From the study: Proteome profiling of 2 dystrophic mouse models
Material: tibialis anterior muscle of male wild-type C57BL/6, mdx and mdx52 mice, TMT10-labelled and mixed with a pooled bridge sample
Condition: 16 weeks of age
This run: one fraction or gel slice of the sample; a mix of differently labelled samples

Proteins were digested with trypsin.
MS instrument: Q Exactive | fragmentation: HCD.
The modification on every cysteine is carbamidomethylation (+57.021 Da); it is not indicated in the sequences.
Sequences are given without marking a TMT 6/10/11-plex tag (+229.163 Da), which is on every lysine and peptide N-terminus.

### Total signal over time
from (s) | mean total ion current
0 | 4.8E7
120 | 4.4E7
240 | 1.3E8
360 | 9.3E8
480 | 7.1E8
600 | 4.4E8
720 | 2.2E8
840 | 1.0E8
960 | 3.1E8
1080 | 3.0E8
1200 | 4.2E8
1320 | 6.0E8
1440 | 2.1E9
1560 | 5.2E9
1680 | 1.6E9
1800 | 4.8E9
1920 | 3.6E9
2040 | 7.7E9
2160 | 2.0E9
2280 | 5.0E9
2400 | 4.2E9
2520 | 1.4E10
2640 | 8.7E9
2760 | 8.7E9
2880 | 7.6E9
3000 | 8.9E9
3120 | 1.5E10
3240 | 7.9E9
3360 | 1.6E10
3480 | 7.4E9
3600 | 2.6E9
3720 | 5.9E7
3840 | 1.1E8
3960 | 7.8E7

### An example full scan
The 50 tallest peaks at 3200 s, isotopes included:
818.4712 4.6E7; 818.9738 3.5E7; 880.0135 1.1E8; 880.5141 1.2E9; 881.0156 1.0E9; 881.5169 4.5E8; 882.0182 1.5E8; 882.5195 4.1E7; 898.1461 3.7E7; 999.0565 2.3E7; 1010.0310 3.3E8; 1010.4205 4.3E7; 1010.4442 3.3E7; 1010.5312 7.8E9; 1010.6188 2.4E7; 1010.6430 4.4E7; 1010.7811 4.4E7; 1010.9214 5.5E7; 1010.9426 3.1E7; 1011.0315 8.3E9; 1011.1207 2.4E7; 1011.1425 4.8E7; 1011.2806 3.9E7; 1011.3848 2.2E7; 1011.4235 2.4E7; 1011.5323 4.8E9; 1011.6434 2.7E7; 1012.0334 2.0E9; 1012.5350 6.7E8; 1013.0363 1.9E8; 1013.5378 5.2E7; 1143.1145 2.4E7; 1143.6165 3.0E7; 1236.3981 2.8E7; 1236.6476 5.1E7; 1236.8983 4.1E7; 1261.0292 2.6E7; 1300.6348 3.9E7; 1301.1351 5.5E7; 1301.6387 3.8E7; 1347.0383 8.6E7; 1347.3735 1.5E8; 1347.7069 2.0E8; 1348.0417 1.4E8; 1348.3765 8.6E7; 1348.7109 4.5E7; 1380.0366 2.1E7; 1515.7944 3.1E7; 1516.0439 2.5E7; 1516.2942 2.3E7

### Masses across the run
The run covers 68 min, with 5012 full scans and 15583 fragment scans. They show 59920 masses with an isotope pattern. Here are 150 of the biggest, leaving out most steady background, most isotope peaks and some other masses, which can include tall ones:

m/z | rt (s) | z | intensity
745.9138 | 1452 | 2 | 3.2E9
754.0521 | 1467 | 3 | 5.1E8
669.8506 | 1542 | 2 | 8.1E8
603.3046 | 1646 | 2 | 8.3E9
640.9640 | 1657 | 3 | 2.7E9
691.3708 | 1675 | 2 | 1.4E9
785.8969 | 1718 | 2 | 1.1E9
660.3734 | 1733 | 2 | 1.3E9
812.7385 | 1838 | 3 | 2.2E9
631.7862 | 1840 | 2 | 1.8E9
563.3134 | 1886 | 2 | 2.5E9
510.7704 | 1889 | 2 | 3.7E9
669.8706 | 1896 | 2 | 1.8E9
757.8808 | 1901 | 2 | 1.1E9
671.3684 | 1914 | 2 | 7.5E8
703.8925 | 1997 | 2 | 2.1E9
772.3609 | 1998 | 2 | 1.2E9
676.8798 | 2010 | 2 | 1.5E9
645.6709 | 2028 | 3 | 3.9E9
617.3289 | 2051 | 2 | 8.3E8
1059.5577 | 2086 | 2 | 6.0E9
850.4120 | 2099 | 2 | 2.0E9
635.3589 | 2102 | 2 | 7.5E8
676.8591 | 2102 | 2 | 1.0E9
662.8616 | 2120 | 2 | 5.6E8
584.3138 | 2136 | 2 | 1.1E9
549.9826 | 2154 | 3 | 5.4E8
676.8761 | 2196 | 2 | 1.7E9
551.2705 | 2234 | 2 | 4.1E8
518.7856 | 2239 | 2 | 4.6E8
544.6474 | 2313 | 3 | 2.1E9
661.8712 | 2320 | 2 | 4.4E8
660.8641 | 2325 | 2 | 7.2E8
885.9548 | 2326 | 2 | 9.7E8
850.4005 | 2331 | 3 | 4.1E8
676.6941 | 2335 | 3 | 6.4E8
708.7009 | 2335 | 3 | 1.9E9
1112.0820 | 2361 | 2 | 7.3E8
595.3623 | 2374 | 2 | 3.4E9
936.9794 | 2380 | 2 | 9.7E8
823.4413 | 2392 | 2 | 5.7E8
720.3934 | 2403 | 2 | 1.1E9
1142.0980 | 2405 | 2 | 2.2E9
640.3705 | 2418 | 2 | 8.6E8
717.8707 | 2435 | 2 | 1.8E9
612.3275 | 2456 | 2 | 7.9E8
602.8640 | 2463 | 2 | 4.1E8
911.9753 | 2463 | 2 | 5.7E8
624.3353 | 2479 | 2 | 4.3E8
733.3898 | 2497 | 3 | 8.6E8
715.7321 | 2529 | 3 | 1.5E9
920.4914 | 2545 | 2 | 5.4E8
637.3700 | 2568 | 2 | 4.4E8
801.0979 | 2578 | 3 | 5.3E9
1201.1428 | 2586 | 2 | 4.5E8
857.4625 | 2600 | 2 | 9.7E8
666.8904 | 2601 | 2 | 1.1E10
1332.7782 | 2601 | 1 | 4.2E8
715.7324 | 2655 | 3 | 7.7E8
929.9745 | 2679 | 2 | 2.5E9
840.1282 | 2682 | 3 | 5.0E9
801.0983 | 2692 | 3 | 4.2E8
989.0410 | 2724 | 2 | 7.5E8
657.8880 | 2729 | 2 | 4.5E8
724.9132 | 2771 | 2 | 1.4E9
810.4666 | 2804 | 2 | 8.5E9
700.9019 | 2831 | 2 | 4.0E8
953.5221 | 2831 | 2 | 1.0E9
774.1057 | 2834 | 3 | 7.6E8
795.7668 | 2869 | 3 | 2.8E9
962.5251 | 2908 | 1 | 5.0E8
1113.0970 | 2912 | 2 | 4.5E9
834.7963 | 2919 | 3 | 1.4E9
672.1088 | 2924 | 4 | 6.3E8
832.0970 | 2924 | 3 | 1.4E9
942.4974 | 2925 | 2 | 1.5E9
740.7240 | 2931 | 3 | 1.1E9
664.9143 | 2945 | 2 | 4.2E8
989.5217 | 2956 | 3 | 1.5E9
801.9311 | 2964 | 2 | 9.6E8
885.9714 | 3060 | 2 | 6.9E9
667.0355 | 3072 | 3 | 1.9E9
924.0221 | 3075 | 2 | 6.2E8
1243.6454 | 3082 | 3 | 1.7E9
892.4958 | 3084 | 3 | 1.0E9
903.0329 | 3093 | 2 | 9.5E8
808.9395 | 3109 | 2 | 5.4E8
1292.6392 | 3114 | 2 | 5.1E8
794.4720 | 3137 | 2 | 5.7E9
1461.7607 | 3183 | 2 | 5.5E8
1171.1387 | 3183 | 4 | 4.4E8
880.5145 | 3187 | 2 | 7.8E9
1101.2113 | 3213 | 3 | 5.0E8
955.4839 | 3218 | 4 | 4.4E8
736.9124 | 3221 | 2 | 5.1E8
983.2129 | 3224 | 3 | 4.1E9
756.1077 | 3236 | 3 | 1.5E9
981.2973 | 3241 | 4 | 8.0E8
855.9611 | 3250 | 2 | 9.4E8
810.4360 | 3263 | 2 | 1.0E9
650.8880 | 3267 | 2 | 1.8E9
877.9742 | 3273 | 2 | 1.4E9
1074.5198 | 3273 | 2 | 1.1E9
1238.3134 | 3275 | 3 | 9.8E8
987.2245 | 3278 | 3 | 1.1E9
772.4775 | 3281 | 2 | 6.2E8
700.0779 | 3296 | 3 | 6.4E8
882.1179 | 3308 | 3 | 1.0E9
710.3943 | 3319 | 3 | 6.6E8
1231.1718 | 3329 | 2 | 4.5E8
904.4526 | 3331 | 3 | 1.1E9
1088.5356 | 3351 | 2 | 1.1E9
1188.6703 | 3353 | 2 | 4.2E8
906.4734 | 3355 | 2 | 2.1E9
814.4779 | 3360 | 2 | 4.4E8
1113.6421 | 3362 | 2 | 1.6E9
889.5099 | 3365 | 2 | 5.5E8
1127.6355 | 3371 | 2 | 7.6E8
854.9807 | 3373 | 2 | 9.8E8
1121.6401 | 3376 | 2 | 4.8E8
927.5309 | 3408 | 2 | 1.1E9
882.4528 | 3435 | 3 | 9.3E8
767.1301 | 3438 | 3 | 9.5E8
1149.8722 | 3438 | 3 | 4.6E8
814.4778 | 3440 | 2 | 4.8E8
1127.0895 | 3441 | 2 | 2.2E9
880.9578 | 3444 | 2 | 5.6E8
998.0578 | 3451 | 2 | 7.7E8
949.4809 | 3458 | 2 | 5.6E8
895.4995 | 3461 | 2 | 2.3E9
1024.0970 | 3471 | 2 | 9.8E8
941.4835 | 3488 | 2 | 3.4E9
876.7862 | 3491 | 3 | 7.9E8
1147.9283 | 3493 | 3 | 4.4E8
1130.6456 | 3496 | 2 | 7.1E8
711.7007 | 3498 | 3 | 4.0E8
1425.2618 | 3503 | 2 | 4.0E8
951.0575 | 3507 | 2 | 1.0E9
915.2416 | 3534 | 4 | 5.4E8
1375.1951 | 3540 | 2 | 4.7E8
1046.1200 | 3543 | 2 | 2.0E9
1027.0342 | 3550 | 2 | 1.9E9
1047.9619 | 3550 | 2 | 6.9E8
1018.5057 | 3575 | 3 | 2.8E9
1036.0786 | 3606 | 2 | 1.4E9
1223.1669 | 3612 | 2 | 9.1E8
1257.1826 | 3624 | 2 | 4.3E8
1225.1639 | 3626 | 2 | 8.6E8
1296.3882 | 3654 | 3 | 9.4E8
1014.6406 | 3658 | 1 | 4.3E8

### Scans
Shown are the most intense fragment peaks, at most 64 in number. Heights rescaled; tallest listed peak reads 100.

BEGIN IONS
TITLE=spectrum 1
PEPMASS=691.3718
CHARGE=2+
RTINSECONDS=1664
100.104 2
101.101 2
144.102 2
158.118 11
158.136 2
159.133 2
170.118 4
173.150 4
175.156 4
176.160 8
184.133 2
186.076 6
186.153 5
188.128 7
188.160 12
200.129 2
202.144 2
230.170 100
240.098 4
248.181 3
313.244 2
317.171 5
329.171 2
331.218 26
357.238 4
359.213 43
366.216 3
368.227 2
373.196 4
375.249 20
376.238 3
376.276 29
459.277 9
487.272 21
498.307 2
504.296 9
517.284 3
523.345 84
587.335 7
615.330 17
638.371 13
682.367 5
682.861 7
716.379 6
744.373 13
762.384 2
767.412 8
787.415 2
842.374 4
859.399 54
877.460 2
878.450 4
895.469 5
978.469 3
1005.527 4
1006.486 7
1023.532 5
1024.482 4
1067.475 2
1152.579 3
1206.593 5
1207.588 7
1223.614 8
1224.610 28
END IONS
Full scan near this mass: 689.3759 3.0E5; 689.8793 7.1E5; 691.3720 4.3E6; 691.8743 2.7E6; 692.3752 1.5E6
Assigned peaks: 230.17 tag ion; 523.35 y2; 859.40 b5; 359.21 b1; 376.28 y1; 331.22 a1; 487.27 b2; 615.33 b3; 638.37 y3; 744.37 b4; 459.28 a2; 767.41 y4; 587.34 a3; 682.86 precursor-NH3++; 716.38 a4; 1023.53 y6; 682.37 precursor-H2O++; 895.47 y5; 842.37 b5-NH3; 878.45 y5-NH3; 1005.53 y6-H2O; 877.46 y5-H2O
Shortlist:
1) EQQEDFK: very strong
From: Myosin light chain 1/3, skeletal muscle isoform (Myl1, P05977)

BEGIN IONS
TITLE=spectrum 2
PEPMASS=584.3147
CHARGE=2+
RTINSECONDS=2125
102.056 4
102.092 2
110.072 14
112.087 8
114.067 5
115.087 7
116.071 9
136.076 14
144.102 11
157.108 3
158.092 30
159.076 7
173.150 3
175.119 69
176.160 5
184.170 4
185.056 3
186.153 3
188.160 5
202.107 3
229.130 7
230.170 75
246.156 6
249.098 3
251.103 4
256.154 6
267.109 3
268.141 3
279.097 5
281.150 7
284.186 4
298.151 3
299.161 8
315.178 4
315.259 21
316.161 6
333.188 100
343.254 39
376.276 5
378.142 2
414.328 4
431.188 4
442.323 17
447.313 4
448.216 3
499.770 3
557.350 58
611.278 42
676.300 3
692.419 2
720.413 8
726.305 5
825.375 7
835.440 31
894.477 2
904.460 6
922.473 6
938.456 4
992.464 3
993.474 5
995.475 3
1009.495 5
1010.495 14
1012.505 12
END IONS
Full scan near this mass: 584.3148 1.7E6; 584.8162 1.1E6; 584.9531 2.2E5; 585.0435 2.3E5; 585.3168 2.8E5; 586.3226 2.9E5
Assigned peaks: 333.19 y3; 230.17 tag ion; 175.12 y1; 557.35 b3; 611.28 y5; 343.25 b1; 835.44 b5; 158.09 y1-NH3; 315.26 a1; 442.32 b2; 136.08 imm. Y; 112.09 imm. R-NH3; 720.41 b4; 159.08 internal SA; 229.13 y2-NH3; 825.38 y7; 904.46 b6-H2O; 316.16 y3-NH3; 246.16 y2; 922.47 b6; 279.10 internal DY; 726.31 y6; 315.18 y3-H2O; 414.33 a2; 431.19 y4-NH3; 251.10 internal DY-CO; 157.11 y1-H2O; 448.22 y4; 894.48 a6; 692.42 a4
Shortlist:
1) LVDYDSAR: very strong
From: Myc box-dependent-interacting protein 1 (Bin1, O08539) (or a close relative)

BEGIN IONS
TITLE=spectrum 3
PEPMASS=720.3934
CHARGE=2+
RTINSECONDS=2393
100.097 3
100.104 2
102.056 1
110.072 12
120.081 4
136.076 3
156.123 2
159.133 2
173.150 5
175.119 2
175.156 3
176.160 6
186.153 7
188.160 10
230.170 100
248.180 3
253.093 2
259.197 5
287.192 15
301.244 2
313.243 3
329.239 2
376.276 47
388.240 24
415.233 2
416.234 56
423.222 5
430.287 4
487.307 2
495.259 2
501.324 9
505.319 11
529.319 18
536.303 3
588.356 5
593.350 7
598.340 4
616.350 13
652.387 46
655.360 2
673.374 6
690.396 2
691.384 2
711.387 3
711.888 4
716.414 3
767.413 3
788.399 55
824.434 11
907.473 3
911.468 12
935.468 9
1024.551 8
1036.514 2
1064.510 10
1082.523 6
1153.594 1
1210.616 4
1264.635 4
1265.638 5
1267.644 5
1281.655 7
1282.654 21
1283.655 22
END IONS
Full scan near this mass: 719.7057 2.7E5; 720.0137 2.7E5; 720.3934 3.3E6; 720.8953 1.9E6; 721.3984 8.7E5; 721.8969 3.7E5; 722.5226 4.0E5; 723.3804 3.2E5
Assigned peaks: 230.17 tag ion; 416.23 b2; 788.40 b6; 376.28 y1; 652.39 y3; 388.24 a2; 529.32 b3; 287.19 b1; 616.35 b4; 911.47 y6; 505.32 y2; 824.43 y5; 1064.51 b8; 935.47 b7; 501.32 a3; 1024.55 y7; 673.37 b5; 259.20 a1; 588.36 a4; 598.34 b4-H2O; 711.89 precursor-H2O++ isotope; 120.08 imm. F; 711.39 precursor-H2O++; 767.41 y4; 907.47 a7; 1036.51 a8; 487.31 y2-H2O; 655.36 b5-H2O; 1153.59 y8; 102.06 imm. E
Shortlist:
1) GELSGDFEK: very strong
From: Annexin A6 (Anxa6, P14824)

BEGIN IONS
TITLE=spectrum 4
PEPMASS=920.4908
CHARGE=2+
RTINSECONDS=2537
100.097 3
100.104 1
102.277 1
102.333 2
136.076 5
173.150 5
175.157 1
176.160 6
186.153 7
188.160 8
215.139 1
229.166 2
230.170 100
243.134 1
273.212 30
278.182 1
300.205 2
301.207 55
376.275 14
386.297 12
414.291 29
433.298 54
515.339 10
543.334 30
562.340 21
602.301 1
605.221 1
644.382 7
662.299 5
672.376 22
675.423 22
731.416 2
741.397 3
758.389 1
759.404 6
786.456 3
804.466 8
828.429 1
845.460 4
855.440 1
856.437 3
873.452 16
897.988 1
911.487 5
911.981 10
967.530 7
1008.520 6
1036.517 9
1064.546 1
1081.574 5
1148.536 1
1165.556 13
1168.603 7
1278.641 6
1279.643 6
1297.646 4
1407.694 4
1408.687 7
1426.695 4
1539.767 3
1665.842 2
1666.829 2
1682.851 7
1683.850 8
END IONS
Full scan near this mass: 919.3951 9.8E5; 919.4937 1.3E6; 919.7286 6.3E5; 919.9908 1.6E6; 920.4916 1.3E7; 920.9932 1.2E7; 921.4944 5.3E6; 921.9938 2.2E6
Assigned peaks: 230.17 tag ion; 301.21 b1; 433.30 y2; 543.33 b3; 273.21 a1; 414.29 b2; 672.38 b4; 675.42 y4; 562.34 y3; 873.45 b6; 376.28 y1; 1165.56 b8; 386.30 a2; 911.98 precursor-NH3++; 515.34 a3; 1036.52 b7; 804.47 y5; 644.38 a4; 1168.60 y8; 967.53 y6; 1408.69 y10-H2O; 1279.64 y9-H2O; 759.40 b5; 1008.52 a7; 1278.64 b9; 911.49 precursor-H2O++; 1081.57 y7; 136.08 imm. Y; 1297.65 y9; 1407.69 b10; 845.46 a6; 1426.70 y10; 786.46 y5-H2O; 1539.77 y11; 741.40 b5-H2O; 731.42 a5; 243.13 internal LE; 215.14 internal LE-CO; 1148.54 b8-NH3; 1064.55 y7-NH3; 855.44 b6-H2O
Shortlist:
1) ALEESNYELEGK: very strong
From: Keratin, type I cytoskeletal 10 (KRT10, P13645, Homo sapiens) (or a close relative), a common contaminant

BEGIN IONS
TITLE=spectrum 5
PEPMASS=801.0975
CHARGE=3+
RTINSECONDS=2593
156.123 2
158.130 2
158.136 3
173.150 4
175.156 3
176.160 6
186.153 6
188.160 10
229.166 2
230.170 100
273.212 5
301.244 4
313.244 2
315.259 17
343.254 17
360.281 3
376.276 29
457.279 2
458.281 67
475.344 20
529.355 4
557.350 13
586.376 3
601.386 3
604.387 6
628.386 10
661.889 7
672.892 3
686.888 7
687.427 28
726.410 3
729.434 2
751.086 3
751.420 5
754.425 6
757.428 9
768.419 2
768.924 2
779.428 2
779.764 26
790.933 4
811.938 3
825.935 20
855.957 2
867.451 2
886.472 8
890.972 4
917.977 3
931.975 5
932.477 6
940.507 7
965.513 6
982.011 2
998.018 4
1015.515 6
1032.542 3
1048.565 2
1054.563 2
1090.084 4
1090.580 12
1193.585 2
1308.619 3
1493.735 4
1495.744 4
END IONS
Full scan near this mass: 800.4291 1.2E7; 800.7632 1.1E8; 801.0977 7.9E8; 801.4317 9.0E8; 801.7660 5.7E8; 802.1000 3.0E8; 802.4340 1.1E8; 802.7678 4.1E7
Assigned peaks: 230.17 tag ion; 458.28 b2; 376.28 y1; 687.43 y4-CH4SO; 779.76 precursor-CH4SO+++; 825.94 b10++; 475.34 y2; 343.25 b1; 315.26 a1; 557.35 b3; 628.39 b4; 757.43 b5; 886.47 b6; 686.89 b8++; 1015.52 b7; 965.51 y6-CH4SO; 604.39 y3; 751.42 y4; 529.36 a3; 586.38 y3-H2O; 768.92 b9++ isotope; 729.43 a5; 768.42 b9++
Shortlist:
1) IDVAEEEKYDM[Oxidation]EVK: very strong
From: Troponin I, fast skeletal muscle (Tnni2, P13412)

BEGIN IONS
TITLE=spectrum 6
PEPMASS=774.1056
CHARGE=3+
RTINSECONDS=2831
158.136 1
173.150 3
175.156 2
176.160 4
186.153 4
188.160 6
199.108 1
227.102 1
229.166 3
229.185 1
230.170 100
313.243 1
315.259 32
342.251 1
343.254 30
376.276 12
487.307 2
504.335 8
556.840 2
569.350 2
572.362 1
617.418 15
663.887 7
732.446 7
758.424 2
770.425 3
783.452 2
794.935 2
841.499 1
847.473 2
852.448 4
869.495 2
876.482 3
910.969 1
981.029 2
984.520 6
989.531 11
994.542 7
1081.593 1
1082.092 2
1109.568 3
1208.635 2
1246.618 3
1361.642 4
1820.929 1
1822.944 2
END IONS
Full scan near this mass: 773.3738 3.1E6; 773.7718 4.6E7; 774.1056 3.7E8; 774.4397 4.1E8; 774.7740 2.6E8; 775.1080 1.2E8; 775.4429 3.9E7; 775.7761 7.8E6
Assigned peaks: 230.17 tag ion; 315.26 a1; 343.25 b1; 617.42 y3; 376.28 y1; 989.53 y13++; 504.34 y2; 994.54 y6; 732.45 y4; 663.89 b8++; 852.45 b11++; 876.48 y11++; 770.43 internal PEGEK; 1109.57 y7; 569.35 b3; 847.47 y5; 487.31 y2-NH3; 556.84 b6++; 869.50 internal PEGEKV; 783.45 y9++; 794.94 b10++; 1208.64 y8; 199.11 internal PE-CO; 227.10 internal PE; 572.36 internal KVD
Shortlist:
1) IPEGEKVDFDDIQK: very strong
From: Troponin T, fast skeletal muscle (Tnnt3, Q9QZ47)

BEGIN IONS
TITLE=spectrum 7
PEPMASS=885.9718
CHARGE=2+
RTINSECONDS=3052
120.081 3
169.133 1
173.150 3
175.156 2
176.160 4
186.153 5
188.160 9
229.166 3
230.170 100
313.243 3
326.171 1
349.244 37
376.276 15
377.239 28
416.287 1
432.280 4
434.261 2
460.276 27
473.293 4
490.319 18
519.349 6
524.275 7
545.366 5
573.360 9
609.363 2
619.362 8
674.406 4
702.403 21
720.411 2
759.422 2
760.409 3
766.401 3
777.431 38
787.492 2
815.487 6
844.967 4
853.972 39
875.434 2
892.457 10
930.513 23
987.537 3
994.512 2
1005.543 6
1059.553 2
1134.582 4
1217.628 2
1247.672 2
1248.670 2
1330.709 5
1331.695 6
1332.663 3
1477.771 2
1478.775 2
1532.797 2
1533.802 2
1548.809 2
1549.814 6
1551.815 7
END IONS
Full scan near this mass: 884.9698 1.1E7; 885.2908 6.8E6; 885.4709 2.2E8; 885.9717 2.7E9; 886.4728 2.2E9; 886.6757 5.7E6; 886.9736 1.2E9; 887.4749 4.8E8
Assigned peaks: 230.17 tag ion; 853.97 precursor-CH4SO++; 777.43 y5; 349.24 a1; 377.24 b1; 460.28 b2-CH4SO; 930.51 b6-CH4SO; 702.40 y4-H2O; 490.32 y2; 376.28 y1; 892.46 y6; 573.36 b3-CH4SO; 619.36 y3; 524.28 b2; 1005.54 y7; 815.49 b5-CH4SO; 1330.71 y10-CH4SO; 1134.58 y8; 473.29 y2-NH3; 766.40 b4; 120.08 imm. F; 987.54 y7-H2O; 760.41 y5-NH3; 720.41 y4; 994.51 b6; 759.42 y5-H2O; 1248.67 y9 isotope; 1247.67 y9; 609.36 a3; 1217.63 b9-CH4SO; 875.43 y6-NH3
Shortlist:
1) FM[Oxidation]IELDGTENK: very strong
From: Beta-enolase (Eno3, P21550)

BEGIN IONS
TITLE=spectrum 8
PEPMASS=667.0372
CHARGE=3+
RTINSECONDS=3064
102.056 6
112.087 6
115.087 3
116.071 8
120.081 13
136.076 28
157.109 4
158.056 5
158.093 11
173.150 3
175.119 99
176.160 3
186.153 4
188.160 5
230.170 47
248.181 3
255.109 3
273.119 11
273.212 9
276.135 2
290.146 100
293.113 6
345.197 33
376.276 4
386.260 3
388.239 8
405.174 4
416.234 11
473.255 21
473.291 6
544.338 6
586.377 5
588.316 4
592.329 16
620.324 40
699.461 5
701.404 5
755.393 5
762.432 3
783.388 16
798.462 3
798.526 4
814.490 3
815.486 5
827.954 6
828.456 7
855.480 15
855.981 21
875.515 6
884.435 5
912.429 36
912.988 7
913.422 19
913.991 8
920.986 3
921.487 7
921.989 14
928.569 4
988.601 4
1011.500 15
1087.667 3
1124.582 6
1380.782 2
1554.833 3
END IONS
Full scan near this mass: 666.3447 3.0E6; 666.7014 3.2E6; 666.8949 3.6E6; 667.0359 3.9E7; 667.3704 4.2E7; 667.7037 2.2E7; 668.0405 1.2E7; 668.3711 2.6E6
Assigned peaks: 290.15 y2; 175.12 y1; 230.17 tag ion; 620.32 b4; 912.43 b6; 345.20 b1; 136.08 imm. Y; 473.26 b3; 855.98 b11++ isotope; 783.39 b5; 592.33 a4; 855.48 b11++; 1011.50 b7; 120.08 imm. F; 416.23 b2; 158.09 y1-NH3; 273.12 y2-NH3; 388.24 a2; 912.99 b12++; 828.46 y12++ isotope; 112.09 imm. R-NH3; 293.11 internal YE; 1124.58 b8; 875.52 y5; 544.34 y7++; 473.29 internal KD; 102.06 imm. E; 827.95 y12++; 586.38 internal LKD; 701.40 internal LKDD; 755.39 a5; 884.44 a6; 699.46 internal ILKD; 988.60 y6; 405.17 y3; 588.32 internal KDD; 157.11 y1-H2O; 762.43 y4; 1087.67 y7; 276.14 internal AGF
Shortlist:
1) DAGFYEVILKDDR: very strong
From: Myomesin-1 (Myom1, Q62234)

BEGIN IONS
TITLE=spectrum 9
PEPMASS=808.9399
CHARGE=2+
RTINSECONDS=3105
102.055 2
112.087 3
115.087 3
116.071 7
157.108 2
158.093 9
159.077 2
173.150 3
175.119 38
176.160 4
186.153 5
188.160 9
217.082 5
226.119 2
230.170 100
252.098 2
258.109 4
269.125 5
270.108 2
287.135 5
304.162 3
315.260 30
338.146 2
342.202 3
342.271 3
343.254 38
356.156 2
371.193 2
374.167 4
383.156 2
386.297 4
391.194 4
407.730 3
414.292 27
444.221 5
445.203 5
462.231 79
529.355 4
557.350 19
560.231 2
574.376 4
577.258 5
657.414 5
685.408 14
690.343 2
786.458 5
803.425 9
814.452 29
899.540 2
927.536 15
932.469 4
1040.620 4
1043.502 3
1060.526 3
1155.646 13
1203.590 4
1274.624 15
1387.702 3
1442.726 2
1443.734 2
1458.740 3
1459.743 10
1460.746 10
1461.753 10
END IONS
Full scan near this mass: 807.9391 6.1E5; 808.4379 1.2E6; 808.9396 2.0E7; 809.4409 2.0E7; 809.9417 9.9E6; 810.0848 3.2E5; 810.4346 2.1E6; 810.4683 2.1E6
Assigned peaks: 230.17 tag ion; 462.23 y4; 175.12 y1; 343.25 b1; 315.26 a1; 814.45 b5; 414.29 b2; 557.35 b3; 1274.62 y11; 927.54 b6; 685.41 b4; 1155.65 b8; 158.09 y1-NH3; 803.43 y7; 786.46 a5; 444.22 y4-H2O; 657.41 a4; 577.26 y5; 217.08 internal SE; 287.14 y2-NH3; 445.20 y4-NH3; 386.30 a2; 258.11 internal QE; 932.47 y8; 529.36 a3; 1040.62 b7; 1203.59 y10; 391.19 y3; 374.17 y3-NH3; 112.09 imm. R-NH3; 304.16 y2; 1060.53 y9; 1043.50 y9-NH3; 342.20 internal LLD; 690.34 y6; 560.23 y5-NH3; 157.11 y1-H2O; 159.08 internal AS; 371.19 internal QEL; 899.54 a6; 102.06 imm. E
Shortlist:
1) IAE[Methyl]QELLDASER: strong
From: Myosin-1 (Myh1, Q5SX40) (or a close relative)

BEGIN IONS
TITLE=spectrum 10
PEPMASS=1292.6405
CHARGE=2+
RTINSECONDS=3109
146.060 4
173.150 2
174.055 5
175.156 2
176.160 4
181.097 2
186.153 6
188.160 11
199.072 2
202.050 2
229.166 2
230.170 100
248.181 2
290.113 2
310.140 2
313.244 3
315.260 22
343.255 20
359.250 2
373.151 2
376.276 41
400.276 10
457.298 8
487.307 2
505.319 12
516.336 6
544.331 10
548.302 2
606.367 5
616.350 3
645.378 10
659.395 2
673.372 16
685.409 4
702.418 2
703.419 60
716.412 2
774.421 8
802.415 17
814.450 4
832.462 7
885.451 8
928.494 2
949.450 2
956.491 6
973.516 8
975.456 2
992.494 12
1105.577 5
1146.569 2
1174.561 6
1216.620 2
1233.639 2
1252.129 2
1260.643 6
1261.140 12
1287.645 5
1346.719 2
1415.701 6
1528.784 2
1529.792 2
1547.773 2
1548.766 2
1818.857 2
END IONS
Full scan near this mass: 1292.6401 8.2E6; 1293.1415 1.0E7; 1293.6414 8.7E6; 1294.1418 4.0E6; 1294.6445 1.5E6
Assigned peaks: 230.17 tag ion; 703.42 y4; 376.28 y1; 315.26 a1; 343.26 b1; 802.42 b6; 673.37 b5; 1261.14 precursor-CH4SO++ isotope; 992.49 y6; 505.32 y2; 645.38 a5; 400.28 b2; 544.33 b4; 774.42 a6; 457.30 b3; 885.45 b7-CH4SO; 832.46 y5; 1260.64 precursor-CH4SO++; 1174.56 b9-CH4SO; 516.34 a4; 1415.70 b11-CH4SO; 956.49 b8-CH4SO; 1287.65 b10-CH4SO; 606.37 y3; 1105.58 y7; 814.45 y5-H2O; 685.41 y4-H2O; 1216.62 y8-NH3; 949.45 b7; 1529.79 b12-CH4SO isotope; 487.31 y2-H2O; 1233.64 y8; 359.25 y1-NH3; 1548.77 y10-NH3 isotope; 1547.77 y10-NH3; 1528.78 b12-CH4SO; 290.11 internal AW[Dioxidation]; 1346.72 y9
Shortlist:
1) IGGSEEM[Oxidation]AW[Dioxidation]LQICEPTEK: strong
From: Myomesin 2 (Myom2, Q14BI5)

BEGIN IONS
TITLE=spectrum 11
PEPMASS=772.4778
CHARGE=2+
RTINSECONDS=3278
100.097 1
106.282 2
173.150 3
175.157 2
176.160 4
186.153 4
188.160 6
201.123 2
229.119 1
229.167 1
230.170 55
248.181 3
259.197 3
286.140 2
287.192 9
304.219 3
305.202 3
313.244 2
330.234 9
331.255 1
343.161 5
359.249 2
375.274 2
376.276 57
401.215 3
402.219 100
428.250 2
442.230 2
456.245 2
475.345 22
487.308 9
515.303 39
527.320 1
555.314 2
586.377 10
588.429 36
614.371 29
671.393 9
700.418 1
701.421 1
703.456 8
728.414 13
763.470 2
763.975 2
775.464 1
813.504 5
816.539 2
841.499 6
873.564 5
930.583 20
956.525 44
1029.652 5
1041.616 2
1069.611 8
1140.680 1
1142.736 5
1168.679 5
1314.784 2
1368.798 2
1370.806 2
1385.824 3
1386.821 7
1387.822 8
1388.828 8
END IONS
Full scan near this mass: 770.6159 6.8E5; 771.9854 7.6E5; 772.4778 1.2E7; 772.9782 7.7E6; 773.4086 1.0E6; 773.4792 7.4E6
Assigned peaks: 402.22 b2; 376.28 y1; 230.17 tag ion; 956.53 b8; 515.30 b3; 588.43 y3; 614.37 b4; 475.35 y2; 930.58 y7; 728.41 b6; 586.38 a4; 487.31 a3; 287.19 b1; 671.39 b5; 1069.61 b9; 703.46 y4; 841.50 b7; 343.16 internal GGLD; 813.50 a7; 1168.68 b10; 1142.74 y9; 873.56 y6; 1029.65 y8; 259.20 a1; 816.54 y5; 359.25 y1-NH3; 763.98 precursor-H2O++ isotope; 286.14 internal GLD; 1041.62 a9; 763.47 precursor-H2O++; 201.12 internal DL-CO; 229.12 internal DL; 700.42 a6; 1140.68 a10
Shortlist:
1) GDLVGGLDIVK: very strong
From: Glutaredoxin-3 (Glrx3, Q9CQM9)

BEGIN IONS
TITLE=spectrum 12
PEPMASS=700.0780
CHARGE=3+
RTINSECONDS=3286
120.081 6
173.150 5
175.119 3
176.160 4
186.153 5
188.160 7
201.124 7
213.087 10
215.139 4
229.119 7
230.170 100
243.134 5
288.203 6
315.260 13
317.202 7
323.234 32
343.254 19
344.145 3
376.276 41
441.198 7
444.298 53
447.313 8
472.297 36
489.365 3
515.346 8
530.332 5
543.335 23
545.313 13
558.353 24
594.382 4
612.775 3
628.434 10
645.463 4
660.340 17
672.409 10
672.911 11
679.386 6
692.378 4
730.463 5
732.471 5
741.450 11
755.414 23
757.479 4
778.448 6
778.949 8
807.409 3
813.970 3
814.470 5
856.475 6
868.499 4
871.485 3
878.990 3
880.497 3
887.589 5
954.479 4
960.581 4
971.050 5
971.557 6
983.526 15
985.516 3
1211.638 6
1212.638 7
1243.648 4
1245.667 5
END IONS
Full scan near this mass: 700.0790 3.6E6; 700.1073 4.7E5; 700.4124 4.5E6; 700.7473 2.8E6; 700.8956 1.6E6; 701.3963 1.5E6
Assigned peaks: 230.17 tag ion; 444.30 y5++; 376.28 y1; 472.30 b2; 323.23 y3++; 558.35 y7++; 755.41 b5; 543.34 b3; 343.25 b1; 983.53 b7; 315.26 a1; 672.91 y9++ isotope; 628.43 y3-NH3; 672.41 y9++; 213.09 internal PD; 778.95 y11++ isotope; 201.12 internal DI-CO; 229.12 internal DI; 1212.64 b9 isotope; 441.20 internal PDID; 778.45 y11++; 1211.64 b9; 814.47 y12++ isotope; 887.59 y5; 243.13 internal LE; 757.48 y4-NH3; 868.50 b6; 215.14 internal LE-CO; 645.46 y3; 344.15 internal DID; 813.97 y12++
Shortlist:
1) LEAPDIDLDLELRK: very strong
From: Titin (Ttn, A2ASS6)

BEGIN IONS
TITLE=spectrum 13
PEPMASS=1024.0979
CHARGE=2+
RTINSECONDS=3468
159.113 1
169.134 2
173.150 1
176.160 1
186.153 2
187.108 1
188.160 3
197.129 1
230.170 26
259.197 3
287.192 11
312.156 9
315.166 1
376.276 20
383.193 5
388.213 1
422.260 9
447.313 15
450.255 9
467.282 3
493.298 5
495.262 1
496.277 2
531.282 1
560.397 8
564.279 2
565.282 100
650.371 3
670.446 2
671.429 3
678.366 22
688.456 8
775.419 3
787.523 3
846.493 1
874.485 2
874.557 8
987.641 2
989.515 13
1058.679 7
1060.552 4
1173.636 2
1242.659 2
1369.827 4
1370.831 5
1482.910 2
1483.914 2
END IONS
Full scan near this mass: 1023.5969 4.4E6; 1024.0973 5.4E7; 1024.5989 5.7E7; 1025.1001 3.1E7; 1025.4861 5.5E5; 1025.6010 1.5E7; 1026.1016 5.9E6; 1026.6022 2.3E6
Assigned peaks: 565.28 b3; 230.17 tag ion; 678.37 b4; 376.28 y1; 447.31 y2; 989.52 b7; 287.19 b1; 450.26 b2; 422.26 a2; 312.16 internal PVD; 560.40 y3; 688.46 y4; 874.56 y6; 1058.68 y8; 383.19 internal PVDA; 1370.83 y11 isotope; 1369.83 y11; 1060.55 b8; 787.52 y5; 671.43 y4-NH3; 650.37 a4; 259.20 a1; 775.42 b5; 169.13 internal PV-CO; 496.28 internal PVDAI; 874.49 b6; 1483.91 y12 isotope; 987.64 y7; 670.45 y4-H2O; 1482.91 y12; 1173.64 b9; 1242.66 b10-H2O; 846.49 a6; 197.13 internal PV; 315.17 internal SVQ; 159.11 internal SV-CO; 187.11 internal SV
Shortlist:
1) GYDLPVDAISVQLAK: very strong
From: Nebulin (Neb, A0A571BF58)

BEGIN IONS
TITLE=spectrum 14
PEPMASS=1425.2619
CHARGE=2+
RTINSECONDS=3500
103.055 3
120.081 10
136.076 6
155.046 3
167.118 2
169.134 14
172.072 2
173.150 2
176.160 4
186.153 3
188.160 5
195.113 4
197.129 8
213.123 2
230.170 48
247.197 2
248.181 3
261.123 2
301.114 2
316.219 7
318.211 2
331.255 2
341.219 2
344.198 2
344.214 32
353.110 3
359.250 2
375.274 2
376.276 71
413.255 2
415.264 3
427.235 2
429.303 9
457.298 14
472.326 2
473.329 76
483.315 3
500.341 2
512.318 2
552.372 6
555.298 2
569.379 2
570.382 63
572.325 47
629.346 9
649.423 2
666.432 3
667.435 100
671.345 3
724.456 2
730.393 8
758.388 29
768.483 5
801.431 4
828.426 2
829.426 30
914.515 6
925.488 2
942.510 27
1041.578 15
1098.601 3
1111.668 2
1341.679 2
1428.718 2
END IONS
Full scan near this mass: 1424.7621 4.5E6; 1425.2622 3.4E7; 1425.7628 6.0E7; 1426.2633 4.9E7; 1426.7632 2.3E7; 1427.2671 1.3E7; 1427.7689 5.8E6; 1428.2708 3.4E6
Assigned peaks: 667.44 y4; 473.33 y2; 376.28 y1; 570.38 y3; 230.17 tag ion; 572.33 b3; 344.21 b1; 829.43 b6; 758.39 b5; 942.51 b7; 1041.58 b8; 169.13 internal PV-CO; 457.30 b2; 120.08 imm. F; 429.30 a2; 629.35 b4; 730.39 a5; 197.13 internal PV; 316.22 a1; 552.37 y3-H2O; 914.52 a7; 136.08 imm. Y; 768.48 y5; 195.11 internal PP; 801.43 a6; 1098.60 b9; 172.07 internal GN; 167.12 internal PP-CO; 359.25 y1-NH3; 344.20 internal PVF; 649.42 y4-H2O; 1341.68 b11; 1111.67 y8; 555.30 b3-NH3; 261.12 internal YP; 301.11 internal GNE; 925.49 b7-NH3; 1428.72 b12; 341.22 internal ALVG
Shortlist:
1) NIDGEALVGNESFYPVFTPPPK: very strong
From: AMP deaminase 1 (Ampd1, Q3V1D3)

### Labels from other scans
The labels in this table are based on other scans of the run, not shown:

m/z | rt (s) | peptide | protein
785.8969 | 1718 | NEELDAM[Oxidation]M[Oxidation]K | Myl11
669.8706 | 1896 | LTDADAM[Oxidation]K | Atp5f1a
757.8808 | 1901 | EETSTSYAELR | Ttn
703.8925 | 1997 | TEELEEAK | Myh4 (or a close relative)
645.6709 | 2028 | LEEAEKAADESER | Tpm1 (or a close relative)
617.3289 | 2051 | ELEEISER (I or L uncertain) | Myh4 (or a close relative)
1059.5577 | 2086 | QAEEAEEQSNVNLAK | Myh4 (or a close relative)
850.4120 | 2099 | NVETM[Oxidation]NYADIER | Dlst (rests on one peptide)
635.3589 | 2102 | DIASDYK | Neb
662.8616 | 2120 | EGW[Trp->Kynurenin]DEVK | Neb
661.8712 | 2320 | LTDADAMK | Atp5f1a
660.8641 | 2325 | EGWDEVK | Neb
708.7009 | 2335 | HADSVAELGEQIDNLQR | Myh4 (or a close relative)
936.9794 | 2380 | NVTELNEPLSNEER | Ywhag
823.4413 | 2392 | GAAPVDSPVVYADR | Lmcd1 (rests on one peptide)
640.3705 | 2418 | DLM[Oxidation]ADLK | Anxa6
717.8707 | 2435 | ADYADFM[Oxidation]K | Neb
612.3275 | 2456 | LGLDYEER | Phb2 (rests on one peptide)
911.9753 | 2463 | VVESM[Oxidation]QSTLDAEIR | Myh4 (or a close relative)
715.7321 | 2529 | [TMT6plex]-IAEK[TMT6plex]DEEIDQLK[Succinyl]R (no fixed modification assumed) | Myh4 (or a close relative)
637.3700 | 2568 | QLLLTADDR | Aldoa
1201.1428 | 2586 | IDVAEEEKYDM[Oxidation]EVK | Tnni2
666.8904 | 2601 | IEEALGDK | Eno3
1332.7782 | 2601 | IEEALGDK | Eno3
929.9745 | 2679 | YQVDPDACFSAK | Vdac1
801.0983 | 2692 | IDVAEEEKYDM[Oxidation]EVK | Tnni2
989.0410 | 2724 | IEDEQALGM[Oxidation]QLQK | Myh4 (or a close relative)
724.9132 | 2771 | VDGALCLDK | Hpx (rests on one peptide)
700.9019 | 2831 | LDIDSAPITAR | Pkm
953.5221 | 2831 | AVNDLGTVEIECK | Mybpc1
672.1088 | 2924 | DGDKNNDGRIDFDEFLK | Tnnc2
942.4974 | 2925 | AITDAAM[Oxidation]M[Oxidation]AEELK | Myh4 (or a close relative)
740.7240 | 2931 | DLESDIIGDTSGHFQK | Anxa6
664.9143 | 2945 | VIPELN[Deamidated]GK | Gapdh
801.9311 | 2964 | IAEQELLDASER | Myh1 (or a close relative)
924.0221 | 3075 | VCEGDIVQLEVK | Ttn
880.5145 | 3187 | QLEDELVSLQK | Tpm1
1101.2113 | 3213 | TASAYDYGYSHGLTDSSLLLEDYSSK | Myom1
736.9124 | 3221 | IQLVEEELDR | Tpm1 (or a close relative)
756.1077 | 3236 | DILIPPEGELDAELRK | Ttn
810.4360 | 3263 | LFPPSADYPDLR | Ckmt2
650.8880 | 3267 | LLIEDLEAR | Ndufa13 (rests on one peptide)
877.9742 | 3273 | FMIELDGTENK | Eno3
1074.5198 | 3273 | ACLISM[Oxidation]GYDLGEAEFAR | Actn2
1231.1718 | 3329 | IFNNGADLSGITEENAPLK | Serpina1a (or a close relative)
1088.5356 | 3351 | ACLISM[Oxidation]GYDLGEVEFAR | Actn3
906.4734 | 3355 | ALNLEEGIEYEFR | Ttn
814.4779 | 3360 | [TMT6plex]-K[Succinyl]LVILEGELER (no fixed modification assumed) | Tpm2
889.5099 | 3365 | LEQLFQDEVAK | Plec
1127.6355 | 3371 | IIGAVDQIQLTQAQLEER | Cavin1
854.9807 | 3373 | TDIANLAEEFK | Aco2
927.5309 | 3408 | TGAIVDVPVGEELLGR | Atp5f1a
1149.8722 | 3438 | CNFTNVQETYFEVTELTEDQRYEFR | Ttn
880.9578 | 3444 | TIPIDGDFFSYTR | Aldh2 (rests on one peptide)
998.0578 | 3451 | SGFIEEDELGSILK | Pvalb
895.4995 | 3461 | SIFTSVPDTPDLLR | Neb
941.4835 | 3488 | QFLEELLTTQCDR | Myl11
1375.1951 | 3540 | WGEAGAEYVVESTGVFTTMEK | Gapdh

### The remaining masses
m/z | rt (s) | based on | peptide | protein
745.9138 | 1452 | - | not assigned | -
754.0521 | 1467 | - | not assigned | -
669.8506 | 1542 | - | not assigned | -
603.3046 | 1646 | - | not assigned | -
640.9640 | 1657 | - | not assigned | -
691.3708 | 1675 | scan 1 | EQQEDFK | Myl1
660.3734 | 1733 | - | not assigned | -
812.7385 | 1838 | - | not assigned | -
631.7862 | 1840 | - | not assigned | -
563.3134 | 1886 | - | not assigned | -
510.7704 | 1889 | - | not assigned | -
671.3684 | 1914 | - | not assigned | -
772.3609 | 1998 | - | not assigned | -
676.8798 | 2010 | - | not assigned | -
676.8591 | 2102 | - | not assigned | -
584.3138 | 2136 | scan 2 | LVDYDSAR | Bin1 (or a close relative)
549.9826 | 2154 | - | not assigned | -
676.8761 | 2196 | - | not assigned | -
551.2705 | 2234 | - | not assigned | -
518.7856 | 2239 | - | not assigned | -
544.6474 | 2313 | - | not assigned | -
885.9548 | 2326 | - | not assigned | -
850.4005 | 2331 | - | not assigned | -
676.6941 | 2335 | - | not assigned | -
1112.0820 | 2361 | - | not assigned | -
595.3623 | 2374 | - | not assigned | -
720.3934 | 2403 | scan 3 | GELSGDFEK | Anxa6
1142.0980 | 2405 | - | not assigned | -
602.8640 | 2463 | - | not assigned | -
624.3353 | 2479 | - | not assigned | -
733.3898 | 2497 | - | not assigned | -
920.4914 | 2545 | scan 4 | ALEESNYELEGK | KRT10 of Homo sapiens (or a close relative), a contaminant
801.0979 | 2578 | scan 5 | IDVAEEEKYDM[Oxidation]EVK | Tnni2
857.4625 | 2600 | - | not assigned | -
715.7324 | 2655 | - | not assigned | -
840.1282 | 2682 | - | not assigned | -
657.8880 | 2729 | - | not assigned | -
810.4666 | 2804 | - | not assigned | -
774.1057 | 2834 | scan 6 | IPEGEKVDFDDIQK | Tnnt3
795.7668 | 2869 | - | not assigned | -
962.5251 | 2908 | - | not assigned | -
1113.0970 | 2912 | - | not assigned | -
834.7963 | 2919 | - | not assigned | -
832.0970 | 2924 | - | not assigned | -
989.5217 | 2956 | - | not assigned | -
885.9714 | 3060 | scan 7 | FM[Oxidation]IELDGTENK | Eno3
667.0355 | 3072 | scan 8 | DAGFYEVILKDDR | Myom1
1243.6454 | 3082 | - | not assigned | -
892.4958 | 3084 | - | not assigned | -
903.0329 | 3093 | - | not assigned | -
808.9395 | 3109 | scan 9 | IAE[Methyl]QELLDASER | Myh1 (or a close relative)
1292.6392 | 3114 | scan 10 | IGGSEEM[Oxidation]AW[Dioxidation]LQICEPTEK | Myom2
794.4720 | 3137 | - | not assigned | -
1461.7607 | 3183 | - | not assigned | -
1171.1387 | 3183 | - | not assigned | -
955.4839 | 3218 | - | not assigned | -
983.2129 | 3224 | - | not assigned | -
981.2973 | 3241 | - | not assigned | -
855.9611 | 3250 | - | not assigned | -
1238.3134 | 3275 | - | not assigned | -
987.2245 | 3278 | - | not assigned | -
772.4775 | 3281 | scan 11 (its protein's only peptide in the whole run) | GDLVGGLDIVK | Glrx3 (rests on one peptide)
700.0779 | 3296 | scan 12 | LEAPDIDLDLELRK | Ttn
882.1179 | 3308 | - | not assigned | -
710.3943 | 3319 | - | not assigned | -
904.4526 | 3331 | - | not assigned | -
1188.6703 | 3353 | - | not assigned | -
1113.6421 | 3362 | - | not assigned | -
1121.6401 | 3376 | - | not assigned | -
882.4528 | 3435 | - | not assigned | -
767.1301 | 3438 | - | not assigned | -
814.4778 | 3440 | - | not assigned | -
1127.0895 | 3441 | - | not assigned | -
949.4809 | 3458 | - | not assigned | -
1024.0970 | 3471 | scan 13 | GYDLPVDAISVQLAK | Neb
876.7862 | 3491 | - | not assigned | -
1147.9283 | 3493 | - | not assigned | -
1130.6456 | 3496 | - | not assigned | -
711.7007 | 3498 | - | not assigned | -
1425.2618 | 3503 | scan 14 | NIDGEALVGNESFYPVFTPPPK | Ampd1
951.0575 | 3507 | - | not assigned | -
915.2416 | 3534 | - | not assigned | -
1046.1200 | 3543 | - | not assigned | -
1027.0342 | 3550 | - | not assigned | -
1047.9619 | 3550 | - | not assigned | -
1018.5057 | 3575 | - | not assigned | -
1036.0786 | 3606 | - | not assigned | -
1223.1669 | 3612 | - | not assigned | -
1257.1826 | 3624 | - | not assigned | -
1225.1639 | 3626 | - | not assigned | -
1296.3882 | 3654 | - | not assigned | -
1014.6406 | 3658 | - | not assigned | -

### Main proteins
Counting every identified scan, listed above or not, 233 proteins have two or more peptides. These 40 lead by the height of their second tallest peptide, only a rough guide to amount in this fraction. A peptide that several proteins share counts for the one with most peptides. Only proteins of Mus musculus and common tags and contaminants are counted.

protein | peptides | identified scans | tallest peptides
Beta-enolase (Eno3, P21550) | 9 | 33 | 1.1E10 6.9E9 3.3E8
Tropomyosin alpha-1 chain (Tpm1, P58771) | 18 | 35 | 7.8E9 3.9E9 5.1E8
Myosin-4 (Myh4, Q5SX39) | 81 | 209 | 6.0E9 2.1E9 1.9E9
Nebulin (Neb, A0A571BF58) | 48 | 69 | 2.3E9 1.8E9 9.8E8
Actin, alpha skeletal muscle (Acta1, P68134) | 14 | 76 | 7.8E9 1.6E9 2.1E8
Titin (Ttn, A2ASS6) | 195 | 253 | 2.1E9 1.5E9 1.1E9
Alpha-actinin-3 (Actn3, O88990) | 18 | 37 | 2.7E9 1.1E9 8.3E7
Myosin regulatory light chain 11 (Myl11, P97457) | 15 | 32 | 3.4E9 1.1E9 2.3E8
ATP synthase F(1) complex subunit alpha, mitochondrial (Atp5f1a, Q03265) | 10 | 17 | 1.8E9 1.1E9 5.6E7
Annexin A6 (Anxa6, P14824) | 5 | 9 | 1.1E9 1.1E9 8.6E8
Fructose-bisphosphate aldolase A (Aldoa, P05064) | 11 | 17 | 2.3E9 5.5E8 4.4E8
Myomesin-1 (Myom1, Q62234) | 9 | 11 | 1.9E9 5.0E8 1.6E7
Glyceraldehyde-3-phosphate dehydrogenase (Gapdh, P16858) | 3 | 22 | 4.7E8 4.2E8 1.7E7
Creatine kinase M-type (Ckm, P07310) | 10 | 26 | 7.6E9 2.9E8 2.7E8
Alpha-actinin-2 (Actn2, Q9JI91) | 11 | 16 | 1.1E9 2.7E8 3.2E7
Myosin-1 (Myh1, Q5SX40) | 20 | 26 | 9.6E8 2.5E8 1.3E8
Troponin C, skeletal muscle (Tnnc2, P20801) | 4 | 9 | 6.3E8 2.5E8 4.0E7
Glycogen debranching enzyme (Agl, F8VPN4) | 8 | 16 | 2.6E8 2.4E8 1.6E7
Elongation factor Tu, mitochondrial (Tufm, Q8BFR5) | 3 | 5 | 3.5E8 2.4E8 2.2E7
Pyruvate kinase PKM (Pkm, P52480) | 9 | 10 | 4.0E8 2.3E8 2.3E8
Parvalbumin alpha (Pvalb, P32848) | 5 | 11 | 7.7E8 1.7E8 1.5E8
Glycogen phosphorylase, muscle form (Pygm, Q9WUB3) | 16 | 21 | 3.4E8 1.5E8 1.4E8
Ryanodine receptor 1 (Ryr1, E9PZQ0) | 14 | 20 | 2.0E8 1.5E8 8.5E7
Serpin B6 (Serpinb6, Q60854) | 3 | 11 | 9.1E8 1.5E8 1.3E7
Caveolae-associated protein 1 (Cavin1, O54724) | 2 | 4 | 7.6E8 1.4E8
Glycerol-3-phosphate phosphatase (Pgp, Q8CHP8) | 2 | 2 | 1.6E8 1.3E8
Myosin-binding protein C, slow-type (Mybpc1, A0A571BEN1) | 11 | 17 | 1.0E9 1.2E8 1.2E8
Tropomyosin beta chain (Tpm2, P58774) | 9 | 16 | 4.4E8 1.2E8 6.4E7
Sarcoplasmic/endoplasmic reticulum calcium ATPase 1 (Atp2a1, Q8R429) | 18 | 23 | 1.5E8 1.1E8 8.0E7
Sarcalumenin (Srl, Q7TQ48) | 6 | 9 | 1.6E8 9.4E7 1.6E7
Keratin, type I cytoskeletal 10 (KRT10, P13645, Homo sapiens), a common contaminant | 5 | 6 | 5.4E8 9.0E7 8.5E7
Electrogenic aspartate/glutamate antiporter SLC25A12, mitochondrial (Slc25a12, Q8BH59) | 5 | 10 | 3.8E8 8.4E7 4.6E7
Fumarate hydratase, mitochondrial (Fh, P97807) | 3 | 3 | 1.2E8 8.1E7 5.9E6
Hexokinase-2 (Hk2, O08528) | 3 | 3 | 3.4E8 8.1E7 1.4E7
Myosin-binding protein C, fast-type (Mybpc2, Q5XKE0) | 17 | 20 | 1.4E8 7.7E7 4.9E7
ATP synthase peripheral stalk subunit F6, mitochondrial (Atp5pf, P97450) | 4 | 4 | 2.0E8 7.2E7 2.3E6
Filamin-C (Flnc, Q8VHX6) | 7 | 7 | 1.2E8 6.6E7 1.1E7
26S proteasome non-ATPase regulatory subunit 2 (Psmd2, Q8VDM4) | 2 | 3 | 8.0E7 6.1E7
Plectin (Plec, Q9QXS1) | 19 | 20 | 5.5E8 5.6E7 2.2E7
Troponin T, fast skeletal muscle (Tnnt3, Q9QZ47) | 7 | 11 | 7.6E8 5.6E7 4.1E7